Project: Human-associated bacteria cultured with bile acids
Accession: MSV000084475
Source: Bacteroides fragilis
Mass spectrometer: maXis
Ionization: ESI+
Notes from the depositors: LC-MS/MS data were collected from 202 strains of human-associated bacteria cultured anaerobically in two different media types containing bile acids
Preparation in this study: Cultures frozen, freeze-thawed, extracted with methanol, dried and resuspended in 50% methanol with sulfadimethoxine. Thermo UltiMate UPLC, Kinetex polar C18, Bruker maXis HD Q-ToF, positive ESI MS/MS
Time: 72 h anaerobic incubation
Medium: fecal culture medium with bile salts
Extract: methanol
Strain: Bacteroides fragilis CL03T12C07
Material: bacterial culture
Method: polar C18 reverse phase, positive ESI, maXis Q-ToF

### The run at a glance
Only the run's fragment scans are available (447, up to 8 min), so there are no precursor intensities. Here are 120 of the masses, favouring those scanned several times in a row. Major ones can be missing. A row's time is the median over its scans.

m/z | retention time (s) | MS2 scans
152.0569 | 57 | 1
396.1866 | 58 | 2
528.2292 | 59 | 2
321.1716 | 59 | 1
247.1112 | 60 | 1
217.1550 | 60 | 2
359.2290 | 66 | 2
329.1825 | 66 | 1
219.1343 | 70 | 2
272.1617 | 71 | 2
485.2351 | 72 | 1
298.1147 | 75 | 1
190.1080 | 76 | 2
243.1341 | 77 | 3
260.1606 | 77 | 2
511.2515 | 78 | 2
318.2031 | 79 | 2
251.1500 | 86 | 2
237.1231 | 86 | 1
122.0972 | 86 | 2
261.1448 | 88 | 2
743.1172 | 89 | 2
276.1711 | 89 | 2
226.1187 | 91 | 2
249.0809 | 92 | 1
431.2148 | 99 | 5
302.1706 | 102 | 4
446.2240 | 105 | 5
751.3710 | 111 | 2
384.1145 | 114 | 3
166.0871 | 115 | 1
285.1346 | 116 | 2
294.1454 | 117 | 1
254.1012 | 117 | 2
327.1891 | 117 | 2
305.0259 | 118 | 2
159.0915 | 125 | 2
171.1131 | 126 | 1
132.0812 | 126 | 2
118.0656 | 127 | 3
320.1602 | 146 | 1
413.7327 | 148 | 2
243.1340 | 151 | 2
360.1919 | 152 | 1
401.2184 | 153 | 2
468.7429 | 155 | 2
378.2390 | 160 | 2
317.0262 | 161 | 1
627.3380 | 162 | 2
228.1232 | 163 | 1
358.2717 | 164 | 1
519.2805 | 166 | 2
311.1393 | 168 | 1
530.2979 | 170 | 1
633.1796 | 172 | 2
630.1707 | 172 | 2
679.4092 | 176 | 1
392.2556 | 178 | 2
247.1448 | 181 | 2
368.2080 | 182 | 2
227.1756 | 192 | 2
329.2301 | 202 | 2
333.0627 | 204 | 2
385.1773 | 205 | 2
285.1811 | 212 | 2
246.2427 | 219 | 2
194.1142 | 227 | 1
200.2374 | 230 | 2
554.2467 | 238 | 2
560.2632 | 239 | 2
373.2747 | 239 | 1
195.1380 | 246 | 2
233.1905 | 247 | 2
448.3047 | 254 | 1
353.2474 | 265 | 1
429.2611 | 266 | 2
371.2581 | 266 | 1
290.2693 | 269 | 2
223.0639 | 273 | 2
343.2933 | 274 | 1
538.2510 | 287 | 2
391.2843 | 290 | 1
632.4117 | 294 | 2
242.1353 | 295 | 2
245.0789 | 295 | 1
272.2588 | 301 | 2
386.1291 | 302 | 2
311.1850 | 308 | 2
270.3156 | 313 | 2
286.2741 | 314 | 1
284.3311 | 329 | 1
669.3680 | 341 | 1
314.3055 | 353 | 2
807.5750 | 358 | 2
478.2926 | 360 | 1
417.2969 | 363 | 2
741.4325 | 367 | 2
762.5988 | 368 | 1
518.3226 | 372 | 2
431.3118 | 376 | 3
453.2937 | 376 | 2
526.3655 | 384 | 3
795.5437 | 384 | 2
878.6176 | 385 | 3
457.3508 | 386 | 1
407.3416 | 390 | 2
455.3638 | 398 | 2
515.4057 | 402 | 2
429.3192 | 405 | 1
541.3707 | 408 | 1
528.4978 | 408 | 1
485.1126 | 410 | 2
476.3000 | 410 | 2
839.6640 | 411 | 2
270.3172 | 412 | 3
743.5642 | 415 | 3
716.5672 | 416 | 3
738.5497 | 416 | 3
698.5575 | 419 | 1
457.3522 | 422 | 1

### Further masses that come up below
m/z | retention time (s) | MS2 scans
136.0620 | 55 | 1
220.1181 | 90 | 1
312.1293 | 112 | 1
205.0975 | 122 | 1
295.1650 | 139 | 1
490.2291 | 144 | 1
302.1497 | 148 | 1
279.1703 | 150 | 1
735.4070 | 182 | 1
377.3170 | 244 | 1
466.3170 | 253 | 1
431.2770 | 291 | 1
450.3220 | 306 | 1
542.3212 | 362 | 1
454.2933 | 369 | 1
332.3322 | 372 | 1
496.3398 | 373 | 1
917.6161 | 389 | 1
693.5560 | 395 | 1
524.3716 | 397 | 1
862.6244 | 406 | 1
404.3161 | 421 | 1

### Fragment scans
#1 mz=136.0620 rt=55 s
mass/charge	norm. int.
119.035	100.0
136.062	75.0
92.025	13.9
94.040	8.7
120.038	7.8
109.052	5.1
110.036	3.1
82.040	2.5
C5H5N5, seen as [M+H]+. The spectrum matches Adenine, Nc1ncnc2[nH]cnc12 (MSI level 2).
Fragment ions:
  136.062 = precursor
  119.035 = C5H3N4+ (loss of NH3)
  109.052 = C4H5N4+ (loss of HCN)
  94.040 = C4H4N3+ (loss of CH2N2)
  92.025 = C4H2N3+ (loss of CH4N2)
  82.040 = C3H4N3+ (loss of C2H2N2)

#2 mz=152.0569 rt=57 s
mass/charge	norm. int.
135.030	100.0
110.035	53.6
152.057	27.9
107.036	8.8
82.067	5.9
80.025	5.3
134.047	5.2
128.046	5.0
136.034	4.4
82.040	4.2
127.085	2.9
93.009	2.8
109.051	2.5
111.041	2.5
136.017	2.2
guanine, C5H5N5O, [M+H]+, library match (level 2). SMILES Nc1nc(=O)c2[nH]cnc2[nH]1.
Fragment ions:
  152.057 = precursor
  135.030 = C5H3N4O+ (loss of NH3)
  134.047 = C5H4N5+ (loss of H2O)
  110.035 = C4H4N3O+ (loss of CH2N2)
  109.051 = C4H5N4+ (loss of HNCO)

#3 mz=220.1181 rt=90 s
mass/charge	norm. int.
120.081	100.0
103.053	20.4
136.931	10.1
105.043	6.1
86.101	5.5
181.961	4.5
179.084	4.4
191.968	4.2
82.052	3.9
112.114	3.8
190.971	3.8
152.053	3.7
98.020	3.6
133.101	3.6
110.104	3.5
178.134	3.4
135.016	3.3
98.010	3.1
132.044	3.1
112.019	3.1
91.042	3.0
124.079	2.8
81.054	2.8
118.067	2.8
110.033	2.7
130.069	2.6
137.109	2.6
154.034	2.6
Likely pantothenic acid, CC(C)(CO)C(O)C(=O)NCCC(=O)O (C9H17NO5, [M+H]+). A better scan would help confirm this. (p = 0.83).
Candidates for C9H17NO5 [M+H]+, with the chance of each:
  pantothenic acid, CC(C)(CO)C(O)C(=O)NCCC(=O)O 83%
  other 17%
Fragment ions:
  120.081 = C8H10N+

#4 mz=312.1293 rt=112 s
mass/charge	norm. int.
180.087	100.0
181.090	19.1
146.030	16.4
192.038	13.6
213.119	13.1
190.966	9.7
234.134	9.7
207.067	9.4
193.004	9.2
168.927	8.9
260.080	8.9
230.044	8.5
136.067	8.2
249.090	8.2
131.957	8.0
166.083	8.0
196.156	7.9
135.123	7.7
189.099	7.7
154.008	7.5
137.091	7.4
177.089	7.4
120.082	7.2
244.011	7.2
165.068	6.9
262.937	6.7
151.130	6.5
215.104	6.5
Tentatively N2,N2-Dimethylguanosine, CN(C)c1nc2c(ncn2C2OC(CO)C(O)C2O)c(=O)[nH]1 (C12H17N5O5, [M+H]+). A better scan would help confirm this. (p = 0.51).
Candidates for C12H17N5O5 [M+H]+, with the chance of each:
  N2,N2-Dimethylguanosine, CN(C)c1nc2c(ncn2C2OC(CO)C(O)C2O)c(=O)[nH]1 51%
  other 49%
Fragment ions:
  234.134 = C11H16N5O+ (loss of CH2O4)
  215.104 = C9H15N2O4+ (loss of C3H3N3O)
  196.156 = C9H18N5+
  189.099 = C6H13N4O3+
  180.087 = C6H14NO5+
  166.083 = C4H12N3O4+

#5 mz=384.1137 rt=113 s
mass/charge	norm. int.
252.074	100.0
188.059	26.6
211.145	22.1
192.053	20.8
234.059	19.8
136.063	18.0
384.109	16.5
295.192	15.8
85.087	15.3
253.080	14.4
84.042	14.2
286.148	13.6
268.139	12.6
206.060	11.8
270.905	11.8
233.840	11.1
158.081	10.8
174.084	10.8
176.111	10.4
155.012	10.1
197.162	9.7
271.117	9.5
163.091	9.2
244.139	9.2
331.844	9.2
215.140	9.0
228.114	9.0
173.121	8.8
Tentatively S-N6-succinyladenosine, O=C(O)CC(Nc1ncnc2c1ncn2C1OC(CO)C(O)C1O)C(=O)O (C14H17N5O8, [M+H]+). (p = 0.63).
Candidates for C14H17N5O8 [M+H]+, with the chance of each:
  S-N6-succinyladenosine, O=C(O)CC(Nc1ncnc2c1ncn2C1OC(CO)C(O)C1O)C(=O)O 63%
  other 37%
Fragment ions:
  268.139 = C11H18N5O3+
  252.074 = C9H10N5O4+
  234.059 = C6H10N4O6+•
  228.114 = C13H14N3O+
  192.053 = C7H6N5O2+
  188.059 = C10H8N2O2+•
  158.081 = C7H12NO3+
  136.063 = C7H8N2O+•

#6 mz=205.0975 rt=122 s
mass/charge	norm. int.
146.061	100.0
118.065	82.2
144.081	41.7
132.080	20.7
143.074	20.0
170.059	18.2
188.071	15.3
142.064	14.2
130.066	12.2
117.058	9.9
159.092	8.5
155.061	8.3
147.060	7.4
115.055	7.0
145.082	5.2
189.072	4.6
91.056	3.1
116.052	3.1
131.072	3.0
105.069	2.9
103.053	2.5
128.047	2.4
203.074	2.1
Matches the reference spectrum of Tryptophan. Formula C11H12N2O2, ion [M+H]+, structure NC(Cc1c[nH]c2ccccc12)C(=O)O.
Fragment ions:
  188.071 = C11H10NO2+ (loss of NH3)
  170.059 = C11H8NO+ (loss of H2O + NH3)
  159.092 = C10H11N2+ tryptophan immonium
  146.061 = C9H8NO+ (loss of C2H5NO)
  144.081 = C10H10N+ (loss of CH3NO2)
  143.074 = C10H9N+•
  142.064 = C10H8N+ (loss of CH5NO2)
  130.066 = C9H8N+ indolylmethyl (quinolinium)
  118.065 = C8H8N+ (piece *c1c[nH]c2ccccc12)
  115.055 = C9H7+ (loss of C2H6N2O2)

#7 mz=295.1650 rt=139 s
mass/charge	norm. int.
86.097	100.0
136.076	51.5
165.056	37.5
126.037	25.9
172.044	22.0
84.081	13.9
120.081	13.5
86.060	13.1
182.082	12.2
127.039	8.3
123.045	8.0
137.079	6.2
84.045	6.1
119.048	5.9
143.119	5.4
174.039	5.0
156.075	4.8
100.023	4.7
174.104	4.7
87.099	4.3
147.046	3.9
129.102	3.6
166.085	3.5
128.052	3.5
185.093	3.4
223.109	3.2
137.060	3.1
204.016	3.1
[M+H]+ of C15H22N2O4; a weak lead is H-Leu-Tyr-OH, CC(C)CC(N)C(=O)NC(Cc1ccc(O)cc1)C(=O)O or something close to it. (p = 0.54).
Fragment ions:
  182.082 = C9H12NO3+
  165.056 = C9H9O3+
  136.076 = C8H10NO+
  123.045 = C7H7O2+
  120.081 = C8H10N+
  119.048 = C8H7O+
  86.097 = C5H12N+
  86.060 = C4H8NO+
  84.081 = C5H10N+
  84.045 = C4H6NO+

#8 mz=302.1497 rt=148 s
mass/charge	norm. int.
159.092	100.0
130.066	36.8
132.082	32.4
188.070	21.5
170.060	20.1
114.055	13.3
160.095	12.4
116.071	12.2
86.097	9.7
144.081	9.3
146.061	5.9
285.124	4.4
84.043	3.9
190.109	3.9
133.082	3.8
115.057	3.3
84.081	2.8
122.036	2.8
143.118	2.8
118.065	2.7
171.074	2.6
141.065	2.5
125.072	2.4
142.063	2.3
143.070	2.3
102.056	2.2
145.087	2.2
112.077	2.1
[M+H]+ of C16H19N3O3; probably trp-pro, NC(Cc1c[nH]c2ccccc12)C(=O)N1CCCC1C(=O)O or a near isomer. (p = 0.76).
Fragment ions:
  285.124 = C16H17N2O3+ (loss of NH3)
  188.070 = C11H10NO2+
  170.060 = C11H8NO+
  159.092 = C10H11N2+
  144.081 = C10H10N+
  132.082 = C9H10N+
  130.066 = C9H8N+
  116.071 = C5H10NO2+
  114.055 = C5H8NO2+
  86.097 = C5H12N+

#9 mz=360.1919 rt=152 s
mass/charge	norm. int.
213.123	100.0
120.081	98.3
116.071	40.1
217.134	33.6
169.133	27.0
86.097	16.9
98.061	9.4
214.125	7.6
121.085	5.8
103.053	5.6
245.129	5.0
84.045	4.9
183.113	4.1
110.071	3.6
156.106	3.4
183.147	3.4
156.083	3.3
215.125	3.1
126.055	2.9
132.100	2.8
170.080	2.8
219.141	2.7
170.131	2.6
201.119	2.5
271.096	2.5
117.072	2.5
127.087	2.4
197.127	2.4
[M+H]+ of C19H25N3O4; probably Phe-Pro-Pro, NC(Cc1ccccc1)C(=O)N1CCCC1C(=O)N1CCCC1C(=O)O or a near isomer. (p = 0.74). Likely class: Polypeptides.
Fragment ions:
  245.129 = C14H17N2O2+
  217.134 = C13H17N2O+
  213.123 = C10H17N2O3+
  183.113 = C9H15N2O2+
  169.133 = C9H17N2O+
  120.081 = C8H10N+
  116.071 = C5H10NO2+
  98.061 = C5H8NO+
  86.097 = C5H12N+
  84.045 = C4H6NO+

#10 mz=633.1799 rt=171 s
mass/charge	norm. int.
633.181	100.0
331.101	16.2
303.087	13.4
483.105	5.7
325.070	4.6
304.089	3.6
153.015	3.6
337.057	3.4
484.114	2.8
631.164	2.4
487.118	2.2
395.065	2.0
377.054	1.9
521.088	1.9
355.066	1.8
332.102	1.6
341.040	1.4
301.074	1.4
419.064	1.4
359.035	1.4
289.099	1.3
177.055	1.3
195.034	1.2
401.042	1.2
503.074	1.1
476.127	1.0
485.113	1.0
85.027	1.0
[M+Na]+ of C28H34O15; probably Hesperidin, COc1ccc(C2CC(=O)c3c(O)cc(OC4OC(COC5OC(C)C(O)C(O)C5O)C(O)C(O)C4O)cc3O2)cc1O or a near isomer. (p = 0.86).
Candidates for C28H34O15 [M+Na]+, with the chance of each:
  Hesperidin, COc1ccc(C2CC(=O)c3c(O)cc(OC4OC(COC5OC(C)C(O)C(O)C5O)C(O)C(O)C4O)cc3O2)cc1O 29%
  Neohesperidin, COc1ccc(C2CC(=O)c3c(O)cc(OC4OC(CO)C(O)C(O)C4OC4OC(C)C(O)C(O)C4O)cc3O2)cc1O 10%
  COc1cc(C2CC(=O)c3c(O)cc(OC4OC(CO)C(O)C(O)C4OC4OC(C)C(O)C(O)C4O)cc3O2)ccc1O 4%
  other 57%
Fragment ions:
  633.181 = precursor
  521.088 = C21H22NaO14+
  337.057 = C15H13O9+
  303.087 = C16H15O6+
  177.055 = C10H9O3+
  153.015 = C5H6NaO4+
  85.027 = C2H6NaO2+

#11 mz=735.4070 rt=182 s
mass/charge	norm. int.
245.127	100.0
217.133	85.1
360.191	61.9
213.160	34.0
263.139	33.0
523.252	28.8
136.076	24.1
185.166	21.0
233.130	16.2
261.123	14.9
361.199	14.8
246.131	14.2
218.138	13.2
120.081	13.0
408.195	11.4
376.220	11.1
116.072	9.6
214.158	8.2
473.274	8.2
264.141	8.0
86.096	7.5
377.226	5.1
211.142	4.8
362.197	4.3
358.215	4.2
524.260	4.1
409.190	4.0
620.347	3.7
[M+H]+ of C39H54N6O8; a weak lead is CC(C)CC(N)C(=O)NC(C(=O)NC(Cc1ccc(O)cc1)C(=O)N1CCCC1C(=O)NC(Cc1ccccc1)C(=O)N1CCCC1C(=O)O)C(C)C or something close to it. (p = 0.52).
Candidates for C39H54N6O8 [M+H]+, with the chance of each:
  CC(C)CC(N)C(=O)NC(C(=O)NC(Cc1ccc(O)cc1)C(=O)N1CCCC1C(=O)NC(Cc1ccccc1)C(=O)N1CCCC1C(=O)O)C(C)C 38%
  CCC(C)C(NC(=O)C(N)C(C)C)C(=O)NC(Cc1ccc(O)cc1)C(=O)N1CCCC1C(=O)NC(Cc1ccccc1)C(=O)N1CCCC1C(=O)O (in silico) 3%
  other 59%
Fragment ions:
  523.252 = C23H35N6O8+
  376.220 = C15H30N5O6+
  360.191 = C19H26N3O4+
  263.139 = C14H19N2O3+
  261.123 = C14H17N2O3+
  217.133 = C13H17N2O+
  214.158 = C15H20N+
  213.160 = C11H21N2O2+
  211.142 = C6H19N4O4+
  185.166 = C10H21N2O+
  136.076 = C8H10NO+
  120.081 = C8H10N+
  86.096 = C5H12N+

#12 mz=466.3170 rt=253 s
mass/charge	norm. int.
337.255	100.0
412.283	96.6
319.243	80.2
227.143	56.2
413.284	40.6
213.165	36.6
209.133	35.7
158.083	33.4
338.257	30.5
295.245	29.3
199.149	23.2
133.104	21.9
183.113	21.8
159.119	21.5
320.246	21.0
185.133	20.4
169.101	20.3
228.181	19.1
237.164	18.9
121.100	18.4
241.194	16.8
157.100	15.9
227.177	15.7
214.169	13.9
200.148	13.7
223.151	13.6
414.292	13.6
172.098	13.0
C26H43NO6, [M+H]+: glycocholic acid or an isomer (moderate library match). C12CCC(C(C)CCC(=O)NCC(=O)O)C1(C)C(O)CC1C2C(O)CC2CC(O)CCC21C.
Fragment ions:
  337.255 = C24H33O+
  319.243 = C24H31+
  241.194 = C18H25+
  237.164 = C18H21+
  227.143 = C16H19O+
  213.165 = C16H21+
  209.133 = C16H17+
  199.149 = C15H19+
  185.133 = C14H17+
  169.101 = C13H13+
  121.100 = C9H13+

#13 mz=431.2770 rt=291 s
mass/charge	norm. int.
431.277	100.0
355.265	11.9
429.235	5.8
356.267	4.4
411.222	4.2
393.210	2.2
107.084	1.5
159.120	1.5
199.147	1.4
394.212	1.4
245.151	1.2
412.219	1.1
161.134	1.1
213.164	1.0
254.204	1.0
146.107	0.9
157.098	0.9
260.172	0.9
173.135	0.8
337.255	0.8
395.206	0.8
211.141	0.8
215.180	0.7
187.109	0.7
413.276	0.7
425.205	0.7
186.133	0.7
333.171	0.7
[M+Na]+ of C24H40O5: cholic acid, CC(CCC(=O)O)C1CCC2C3C(O)CC4CC(O)CCC4(C)C3CC(O)C12C, or an isomer much like it. (p = 0.92). Likely class: Steroids and steroid derivatives.
Candidates for C24H40O5 [M+Na]+, with the chance of each:
  cholic acid, CC(CCC(=O)O)C1CCC2C3C(O)CC4CC(O)CCC4(C)C3CC(O)C12C 38%
  1,3,12-Trihydroxycholan-24-oic acid, CC(CCC(=O)O)C1CCC2C3CCC4CC(O)CC(O)C4(C)C3CC(O)C12C 9%
  3alpha,11beta,12beta-Trihydroxy-5beta-cholan-24-oic Acid, CC(CCC(=O)O)C1CCC2C3CCC4CC(O)CCC4(C)C3C(O)C(O)C12C 7%
  3alpha,12alpha,15alpha-Trihydroxy-5beta-cholan-24-oic Acid, CC(CCC(=O)O)C1CC(O)C2C3CCC4CC(O)CCC4(C)C3CC(O)C12C 5%
  3alpha,12alpha,16alpha-Trihydroxy-5beta-cholan-24-oic Acid, CC(CCC(=O)O)C1C(O)CC2C3CCC4CC(O)CCC4(C)C3CC(O)C21C 4%
  other 37%
Fragment ions:
  431.277 = precursor
  355.265 = C24H35O2+
  337.255 = C24H33O+
  245.151 = C14H22NaO2+
  215.180 = C16H23+
  213.164 = C16H21+
  187.109 = C11H16NaO+
  161.134 = C12H17+

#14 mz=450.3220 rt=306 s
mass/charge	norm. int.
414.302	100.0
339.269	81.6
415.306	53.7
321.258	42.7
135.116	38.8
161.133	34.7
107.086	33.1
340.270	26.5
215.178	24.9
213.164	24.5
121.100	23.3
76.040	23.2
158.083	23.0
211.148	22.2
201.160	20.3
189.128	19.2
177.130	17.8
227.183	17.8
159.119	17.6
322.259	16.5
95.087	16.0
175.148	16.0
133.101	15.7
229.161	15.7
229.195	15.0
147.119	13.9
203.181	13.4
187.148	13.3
[M+H]+ of C26H43NO5: glycodeoxycholic acid, CC(CCC(=O)NCC(=O)O)C1CCC2C3CCC4CC(O)CCC4(C)C3CC(O)C12C, or an isomer much like it. (p = 0.96).
Candidates for C26H43NO5 [M+H]+, with the chance of each:
  glycodeoxycholic acid, CC(CCC(=O)NCC(=O)O)C1CCC2C3CCC4CC(O)CCC4(C)C3CC(O)C12C 47%
  Glycoursodeoxycholic acid, CC(CCC(=O)NCC(=O)O)C1CCC2C3C(O)CC4CC(O)CCC4(C)C3CCC12C 11%
  Glycohyodeoxycholic acid, CC(CCC(=O)NCC(=O)O)C1CCC2C3CC(O)C4CC(O)CCC4(C)C3CCC12C 5%
  other 37%
Fragment ions:
  414.302 = C26H40NO3+ (loss of 2 H2O)
  339.269 = C24H35O+
  321.258 = C24H33+
  229.195 = C17H25+
  213.164 = C16H21+
  211.148 = C16H19+
  189.128 = C13H17O+
  187.148 = C14H19+
  175.148 = C13H19+
  161.133 = C12H17+
  133.101 = C10H13+
  121.100 = C9H13+
  107.086 = C8H11+
  76.040 = C2H6NO2+

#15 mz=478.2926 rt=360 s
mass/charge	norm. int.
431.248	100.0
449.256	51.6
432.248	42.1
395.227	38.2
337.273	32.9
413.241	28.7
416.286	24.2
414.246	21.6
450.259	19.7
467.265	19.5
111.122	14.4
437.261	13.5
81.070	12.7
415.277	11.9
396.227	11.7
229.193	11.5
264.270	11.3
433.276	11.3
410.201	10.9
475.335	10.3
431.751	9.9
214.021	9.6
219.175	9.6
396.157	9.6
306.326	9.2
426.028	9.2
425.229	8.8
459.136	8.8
Fragments are those of a lysophosphatidylethanolamine. Mass fits LPE 18:2, C23H44NO7P, as [M+H]+.
Fragment ions:
  337.273 = C21H37O3+
  264.270 = C18H34N+
  219.175 = C15H23O+
  81.070 = C6H9+

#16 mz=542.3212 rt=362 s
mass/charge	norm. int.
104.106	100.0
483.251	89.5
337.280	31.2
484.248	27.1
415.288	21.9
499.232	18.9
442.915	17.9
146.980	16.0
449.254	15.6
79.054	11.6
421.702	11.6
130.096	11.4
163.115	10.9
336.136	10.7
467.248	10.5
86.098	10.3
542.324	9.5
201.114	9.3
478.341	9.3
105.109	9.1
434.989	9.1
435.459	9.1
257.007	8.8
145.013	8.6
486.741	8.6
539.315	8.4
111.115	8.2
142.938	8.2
A weak lead: LPC 18:2, C26H50NO7P, [M+Na]+.

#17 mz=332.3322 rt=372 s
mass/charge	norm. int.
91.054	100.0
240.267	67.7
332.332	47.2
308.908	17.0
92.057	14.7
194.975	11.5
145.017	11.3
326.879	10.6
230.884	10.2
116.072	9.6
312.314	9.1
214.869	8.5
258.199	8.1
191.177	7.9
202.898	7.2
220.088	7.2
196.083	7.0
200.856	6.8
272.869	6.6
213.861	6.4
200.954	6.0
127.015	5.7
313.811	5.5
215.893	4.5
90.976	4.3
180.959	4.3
[M]+ of C23H42N; a weak lead is Benzyl-dimethyl-tetradecylammonium, CCCCCCCCCCCCCC[N+](C)(C)Cc1ccccc1 or something close to it.

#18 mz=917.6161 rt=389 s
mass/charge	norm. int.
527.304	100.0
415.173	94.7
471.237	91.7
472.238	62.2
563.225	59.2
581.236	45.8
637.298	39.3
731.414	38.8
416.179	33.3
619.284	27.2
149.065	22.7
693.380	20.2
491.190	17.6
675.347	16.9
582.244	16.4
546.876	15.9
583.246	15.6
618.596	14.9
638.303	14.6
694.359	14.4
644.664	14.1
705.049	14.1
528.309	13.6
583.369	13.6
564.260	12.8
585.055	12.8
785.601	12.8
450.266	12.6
Tentatively CC(C)(C)c1cc(CCC(=O)OCC(CO)(COC(=O)CCc2cc(C(C)(C)C)c(O)c(C(C)(C)C)c2)COC(=O)CCc2cc(C(C)(C)C)c(O)c(C(C)(C)C)c2)cc(C(C)(C)C)c1O (C56H84O10, [M+H]+). A better scan would help confirm this. (p = 0.67).
Candidates for C56H84O10 [M+H]+, with the chance of each:
  CC(C)(C)c1cc(CCC(=O)OCC(CO)(COC(=O)CCc2cc(C(C)(C)C)c(O)c(C(C)(C)C)c2)COC(=O)CCc2cc(C(C)(C)C)c(O)c(C(C)(C)C)c2)cc(C(C)(C)C)c1O 67%
  other 33%
Fragment ions:
  731.414 = C44H59O9+
  637.298 = C36H45O10+
  582.244 = C32H38O10+•
  581.236 = C32H37O10+
  527.304 = C31H43O7+
  491.190 = C25H31O10+
  472.238 = C34H32O2+•
  471.237 = C27H35O7+
  415.173 = C23H27O7+

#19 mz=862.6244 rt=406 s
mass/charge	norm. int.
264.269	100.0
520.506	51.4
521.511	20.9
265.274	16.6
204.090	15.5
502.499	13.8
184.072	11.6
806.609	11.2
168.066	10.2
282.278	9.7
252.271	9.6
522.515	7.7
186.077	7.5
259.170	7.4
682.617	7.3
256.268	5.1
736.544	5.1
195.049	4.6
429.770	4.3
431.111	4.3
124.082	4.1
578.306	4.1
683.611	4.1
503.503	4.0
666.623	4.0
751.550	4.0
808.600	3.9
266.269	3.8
Probably Hex2Cer 34:1;O2, C46H87NO13, as [M+H]+. (p = 0.87).
Fragment ions:
  682.617 = C45H80NO3+
  502.499 = C34H64NO+
  264.269 = C18H34N+
  259.170 = C17H23O2+
  186.077 = C8H12NO4+
  168.066 = C8H10NO3+

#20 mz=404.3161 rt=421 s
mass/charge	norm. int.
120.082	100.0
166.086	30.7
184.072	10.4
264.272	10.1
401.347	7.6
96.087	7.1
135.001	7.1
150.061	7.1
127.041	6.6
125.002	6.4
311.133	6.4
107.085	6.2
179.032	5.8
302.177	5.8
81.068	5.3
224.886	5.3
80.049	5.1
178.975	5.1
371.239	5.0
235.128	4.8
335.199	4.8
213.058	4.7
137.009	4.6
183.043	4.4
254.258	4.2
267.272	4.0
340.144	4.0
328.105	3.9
[M+H]+ of C25H41NO3; probably Phe-C16:0, CCCCCCCCCCCCCCCC(=O)NC(Cc1ccccc1)C(=O)O or a near isomer. (p = 0.74).
Candidates for C25H41NO3 [M+H]+, with the chance of each:
  Phe-C16:0, CCCCCCCCCCCCCCCC(=O)NC(Cc1ccccc1)C(=O)O 45%
  other 55%
Fragment ions:
  166.086 = C9H12NO2+
  120.082 = C8H10N+
  107.085 = C8H11+

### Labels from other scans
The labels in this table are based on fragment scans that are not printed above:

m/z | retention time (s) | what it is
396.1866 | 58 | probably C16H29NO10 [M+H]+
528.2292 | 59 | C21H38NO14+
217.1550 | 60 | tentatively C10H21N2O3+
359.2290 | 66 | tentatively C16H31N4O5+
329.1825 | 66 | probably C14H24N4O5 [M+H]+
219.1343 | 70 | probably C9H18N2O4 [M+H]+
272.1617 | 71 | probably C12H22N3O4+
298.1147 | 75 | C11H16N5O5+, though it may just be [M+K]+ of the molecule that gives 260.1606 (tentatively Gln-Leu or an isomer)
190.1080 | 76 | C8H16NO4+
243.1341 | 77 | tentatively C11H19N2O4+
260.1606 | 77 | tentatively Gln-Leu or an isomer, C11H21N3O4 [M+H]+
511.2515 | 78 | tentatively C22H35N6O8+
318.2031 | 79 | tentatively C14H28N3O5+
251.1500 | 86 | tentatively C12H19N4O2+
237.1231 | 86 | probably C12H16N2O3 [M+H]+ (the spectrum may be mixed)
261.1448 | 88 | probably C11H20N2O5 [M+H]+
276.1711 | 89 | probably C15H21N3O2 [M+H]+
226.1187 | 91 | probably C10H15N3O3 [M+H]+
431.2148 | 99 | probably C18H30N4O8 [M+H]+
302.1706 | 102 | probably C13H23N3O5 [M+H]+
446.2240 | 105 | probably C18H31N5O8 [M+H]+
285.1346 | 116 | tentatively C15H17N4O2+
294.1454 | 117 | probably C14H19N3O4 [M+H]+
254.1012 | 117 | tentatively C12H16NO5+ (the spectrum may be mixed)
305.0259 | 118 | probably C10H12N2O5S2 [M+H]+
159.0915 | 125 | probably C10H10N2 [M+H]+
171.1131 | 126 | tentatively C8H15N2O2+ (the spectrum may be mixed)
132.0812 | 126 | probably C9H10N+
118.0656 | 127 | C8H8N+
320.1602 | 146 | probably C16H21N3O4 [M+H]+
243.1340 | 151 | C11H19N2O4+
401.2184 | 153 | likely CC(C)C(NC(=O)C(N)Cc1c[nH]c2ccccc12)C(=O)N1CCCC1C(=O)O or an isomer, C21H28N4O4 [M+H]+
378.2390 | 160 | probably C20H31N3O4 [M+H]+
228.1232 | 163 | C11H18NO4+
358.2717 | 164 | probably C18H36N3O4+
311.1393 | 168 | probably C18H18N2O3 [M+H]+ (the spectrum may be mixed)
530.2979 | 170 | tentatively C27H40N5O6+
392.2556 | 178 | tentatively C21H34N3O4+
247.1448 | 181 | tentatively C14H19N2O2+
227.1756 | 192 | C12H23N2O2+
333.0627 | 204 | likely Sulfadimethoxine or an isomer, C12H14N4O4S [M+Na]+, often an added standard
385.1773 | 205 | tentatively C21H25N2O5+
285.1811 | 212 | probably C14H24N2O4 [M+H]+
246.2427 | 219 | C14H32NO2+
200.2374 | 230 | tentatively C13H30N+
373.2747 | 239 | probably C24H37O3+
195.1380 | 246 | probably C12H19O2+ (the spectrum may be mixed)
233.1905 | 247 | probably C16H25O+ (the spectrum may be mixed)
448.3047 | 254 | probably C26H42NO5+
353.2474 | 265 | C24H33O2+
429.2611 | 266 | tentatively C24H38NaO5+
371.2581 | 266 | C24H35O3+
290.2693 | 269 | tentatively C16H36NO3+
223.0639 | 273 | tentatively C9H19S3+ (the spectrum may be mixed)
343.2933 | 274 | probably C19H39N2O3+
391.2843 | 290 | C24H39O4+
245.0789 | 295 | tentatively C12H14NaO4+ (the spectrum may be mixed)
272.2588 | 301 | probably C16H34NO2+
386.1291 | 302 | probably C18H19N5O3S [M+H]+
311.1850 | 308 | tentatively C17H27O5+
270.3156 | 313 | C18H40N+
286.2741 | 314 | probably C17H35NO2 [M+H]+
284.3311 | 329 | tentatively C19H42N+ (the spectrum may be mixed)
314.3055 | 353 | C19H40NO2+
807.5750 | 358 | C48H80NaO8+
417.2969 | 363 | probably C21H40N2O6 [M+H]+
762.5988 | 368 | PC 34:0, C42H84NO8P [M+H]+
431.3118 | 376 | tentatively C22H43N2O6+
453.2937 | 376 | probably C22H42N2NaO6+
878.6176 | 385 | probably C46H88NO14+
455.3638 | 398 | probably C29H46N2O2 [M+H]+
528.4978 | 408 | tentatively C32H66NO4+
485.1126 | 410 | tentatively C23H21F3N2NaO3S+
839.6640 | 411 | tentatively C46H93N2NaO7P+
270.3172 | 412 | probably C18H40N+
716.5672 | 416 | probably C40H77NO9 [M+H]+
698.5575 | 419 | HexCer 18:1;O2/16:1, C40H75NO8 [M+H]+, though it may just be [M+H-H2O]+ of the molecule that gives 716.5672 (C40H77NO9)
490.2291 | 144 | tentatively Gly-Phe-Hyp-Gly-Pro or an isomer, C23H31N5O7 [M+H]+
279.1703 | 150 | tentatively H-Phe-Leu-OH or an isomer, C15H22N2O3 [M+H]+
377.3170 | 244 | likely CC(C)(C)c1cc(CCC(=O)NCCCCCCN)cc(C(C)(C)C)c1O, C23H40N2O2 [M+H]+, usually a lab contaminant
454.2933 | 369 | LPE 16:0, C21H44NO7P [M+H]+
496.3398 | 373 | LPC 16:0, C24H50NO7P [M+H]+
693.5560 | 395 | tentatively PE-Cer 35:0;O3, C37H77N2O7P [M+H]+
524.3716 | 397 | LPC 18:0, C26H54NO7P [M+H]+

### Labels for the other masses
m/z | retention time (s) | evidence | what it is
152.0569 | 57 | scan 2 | putatively guanine, C5H5N5O [M+H]+
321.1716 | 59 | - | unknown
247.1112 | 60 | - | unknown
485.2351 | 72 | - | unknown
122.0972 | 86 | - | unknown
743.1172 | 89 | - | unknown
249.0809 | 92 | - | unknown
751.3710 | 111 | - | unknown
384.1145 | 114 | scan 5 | tentatively S-N6-succinyladenosine, C14H17N5O8 [M+H]+
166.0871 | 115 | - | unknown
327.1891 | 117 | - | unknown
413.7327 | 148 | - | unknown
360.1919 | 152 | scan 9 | likely Phe-Pro-Pro or an isomer, C19H25N3O4 [M+H]+
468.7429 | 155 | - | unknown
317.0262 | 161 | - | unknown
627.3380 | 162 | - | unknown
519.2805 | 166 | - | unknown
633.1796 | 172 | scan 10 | likely Hesperidin or an isomer, C28H34O15 [M+Na]+
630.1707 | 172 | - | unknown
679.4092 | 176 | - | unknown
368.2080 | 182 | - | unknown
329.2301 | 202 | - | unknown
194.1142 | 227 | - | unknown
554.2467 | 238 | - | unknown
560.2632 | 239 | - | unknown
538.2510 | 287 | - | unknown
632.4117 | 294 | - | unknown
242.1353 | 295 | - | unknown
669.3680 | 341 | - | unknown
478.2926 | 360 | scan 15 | LPE 18:2, C23H44NO7P [M+H]+
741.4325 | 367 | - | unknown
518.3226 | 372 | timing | probably [M+Na]+ of the molecule that gives 496.3398 (LPC 16:0)
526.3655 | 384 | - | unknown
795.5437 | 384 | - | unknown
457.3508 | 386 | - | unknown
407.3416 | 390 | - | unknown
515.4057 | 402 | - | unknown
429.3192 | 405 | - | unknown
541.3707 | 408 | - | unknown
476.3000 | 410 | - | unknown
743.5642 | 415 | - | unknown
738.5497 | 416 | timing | probably [M+Na]+ of the molecule that gives 716.5672 (C40H77NO9)
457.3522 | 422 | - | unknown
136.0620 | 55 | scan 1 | putatively Adenine, C5H5N5 [M+H]+
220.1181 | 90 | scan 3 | likely pantothenic acid, C9H17NO5 [M+H]+
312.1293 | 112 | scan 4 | tentatively N2,N2-Dimethylguanosine, C12H17N5O5 [M+H]+
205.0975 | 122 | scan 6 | putatively Tryptophan, C11H12N2O2 [M+H]+
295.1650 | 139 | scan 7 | tentatively H-Leu-Tyr-OH or an isomer, C15H22N2O4 [M+H]+
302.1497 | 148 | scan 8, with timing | likely trp-pro or an isomer, C16H19N3O3 [M+H]+, though it may just be [M+H-H2O]+ of the molecule that gives 320.1602 (C16H21N3O4)
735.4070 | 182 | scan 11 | tentatively CC(C)CC(N)C(=O)NC(C(=O)NC(Cc1ccc(O)cc1)C(=O)N1CCCC1C(=O)NC(Cc1ccccc1)C(=O)N1CCCC1C(=O)O)C(C)C or an isomer, C39H54N6O8 [M+H]+
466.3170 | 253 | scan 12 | tentatively glycocholic acid or an isomer, C26H43NO6 [M+H]+
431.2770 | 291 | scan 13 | cholic acid or an isomer, C24H40O5 [M+Na]+
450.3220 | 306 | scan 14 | glycodeoxycholic acid or an isomer, C26H43NO5 [M+H]+
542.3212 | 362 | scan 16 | tentatively LPC 18:2, C26H50NO7P [M+Na]+
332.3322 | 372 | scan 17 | tentatively Benzyl-dimethyl-tetradecylammonium or an isomer, C23H42N [M]+, usually a lab contaminant
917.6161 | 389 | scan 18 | tentatively CC(C)(C)c1cc(CCC(=O)OCC(CO)(COC(=O)CCc2cc(C(C)(C)C)c(O)c(C(C)(C)C)c2)COC(=O)CCc2cc(C(C)(C)C)c(O)c(C(C)(C)C)c2)cc(C(C)(C)C)c1O, C56H84O10 [M+H]+, usually a lab contaminant
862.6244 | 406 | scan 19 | likely Hex2Cer 34:1;O2, C46H87NO13 [M+H]+
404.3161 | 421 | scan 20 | likely Phe-C16:0 or an isomer, C25H41NO3 [M+H]+

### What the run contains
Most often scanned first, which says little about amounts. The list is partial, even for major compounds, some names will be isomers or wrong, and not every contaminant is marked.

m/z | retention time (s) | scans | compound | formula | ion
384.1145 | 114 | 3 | tentatively S-N6-succinyladenosine | C14H17N5O8 | [M+H]+
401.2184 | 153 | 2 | likely CC(C)C(NC(=O)C(N)Cc1c[nH]c2ccccc12)C(=O)N1CCCC1C(=O)O or an isomer | C21H28N4O4 | [M+H]+
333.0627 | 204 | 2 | likely Sulfadimethoxine or an isomer, often an added standard | C12H14N4O4S | [M+Na]+
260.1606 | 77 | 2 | tentatively Gln-Leu or an isomer | C11H21N3O4 | [M+H]+
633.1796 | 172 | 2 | likely Hesperidin or an isomer | C28H34O15 | [M+Na]+
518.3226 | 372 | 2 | LPC 16:0 | C24H50NO7P | probably [M+Na]+
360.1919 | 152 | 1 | likely Phe-Pro-Pro or an isomer | C19H25N3O4 | [M+H]+
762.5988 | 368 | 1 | PC 34:0 | C42H84NO8P | [M+H]+
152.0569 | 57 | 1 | putatively guanine | C5H5N5O | [M+H]+
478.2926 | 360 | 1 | LPE 18:2 | C23H44NO7P | [M+H]+
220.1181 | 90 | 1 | likely pantothenic acid | C9H17NO5 | [M+H]+
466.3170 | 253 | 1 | tentatively glycocholic acid or an isomer | C26H43NO6 | [M+H]+
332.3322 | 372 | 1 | tentatively Benzyl-dimethyl-tetradecylammonium or an isomer, usually a lab contaminant | C23H42N | [M]+
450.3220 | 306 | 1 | glycodeoxycholic acid or an isomer | C26H43NO5 | [M+H]+
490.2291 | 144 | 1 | tentatively Gly-Phe-Hyp-Gly-Pro or an isomer | C23H31N5O7 | [M+H]+
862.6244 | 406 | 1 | likely Hex2Cer 34:1;O2 | C46H87NO13 | [M+H]+
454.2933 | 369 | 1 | LPE 16:0 | C21H44NO7P | [M+H]+
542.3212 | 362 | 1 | tentatively LPC 18:2 | C26H50NO7P | [M+Na]+
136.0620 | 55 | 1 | putatively Adenine | C5H5N5 | [M+H]+
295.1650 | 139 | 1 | tentatively H-Leu-Tyr-OH or an isomer | C15H22N2O4 | [M+H]+
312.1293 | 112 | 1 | tentatively N2,N2-Dimethylguanosine | C12H17N5O5 | [M+H]+
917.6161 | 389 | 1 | tentatively CC(C)(C)c1cc(CCC(=O)OCC(CO)(COC(=O)CCc2cc(C(C)(C)C)c(O)c(C(C)(C)C)c2)COC(=O)CCc2cc(C(C)(C)C)c(O)c(C(C)(C)C)c2)cc(C(C)(C)C)c1O, usually a lab contaminant | C56H84O10 | [M+H]+
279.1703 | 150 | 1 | tentatively H-Phe-Leu-OH or an isomer | C15H22N2O3 | [M+H]+
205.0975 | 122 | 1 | putatively Tryptophan | C11H12N2O2 | [M+H]+
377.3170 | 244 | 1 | likely CC(C)(C)c1cc(CCC(=O)NCCCCCCN)cc(C(C)(C)C)c1O, usually a lab contaminant | C23H40N2O2 | [M+H]+
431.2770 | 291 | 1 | cholic acid or an isomer | C24H40O5 | [M+Na]+
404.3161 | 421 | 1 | likely Phe-C16:0 or an isomer | C25H41NO3 | [M+H]+
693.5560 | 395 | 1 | tentatively PE-Cer 35:0;O3 | C37H77N2O7P | [M+H]+
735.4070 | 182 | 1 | tentatively CC(C)CC(N)C(=O)NC(C(=O)NC(Cc1ccc(O)cc1)C(=O)N1CCCC1C(=O)NC(Cc1ccccc1)C(=O)N1CCCC1C(=O)O)C(C)C or an isomer | C39H54N6O8 | [M+H]+
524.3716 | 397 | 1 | LPC 18:0 | C26H54NO7P | [M+H]+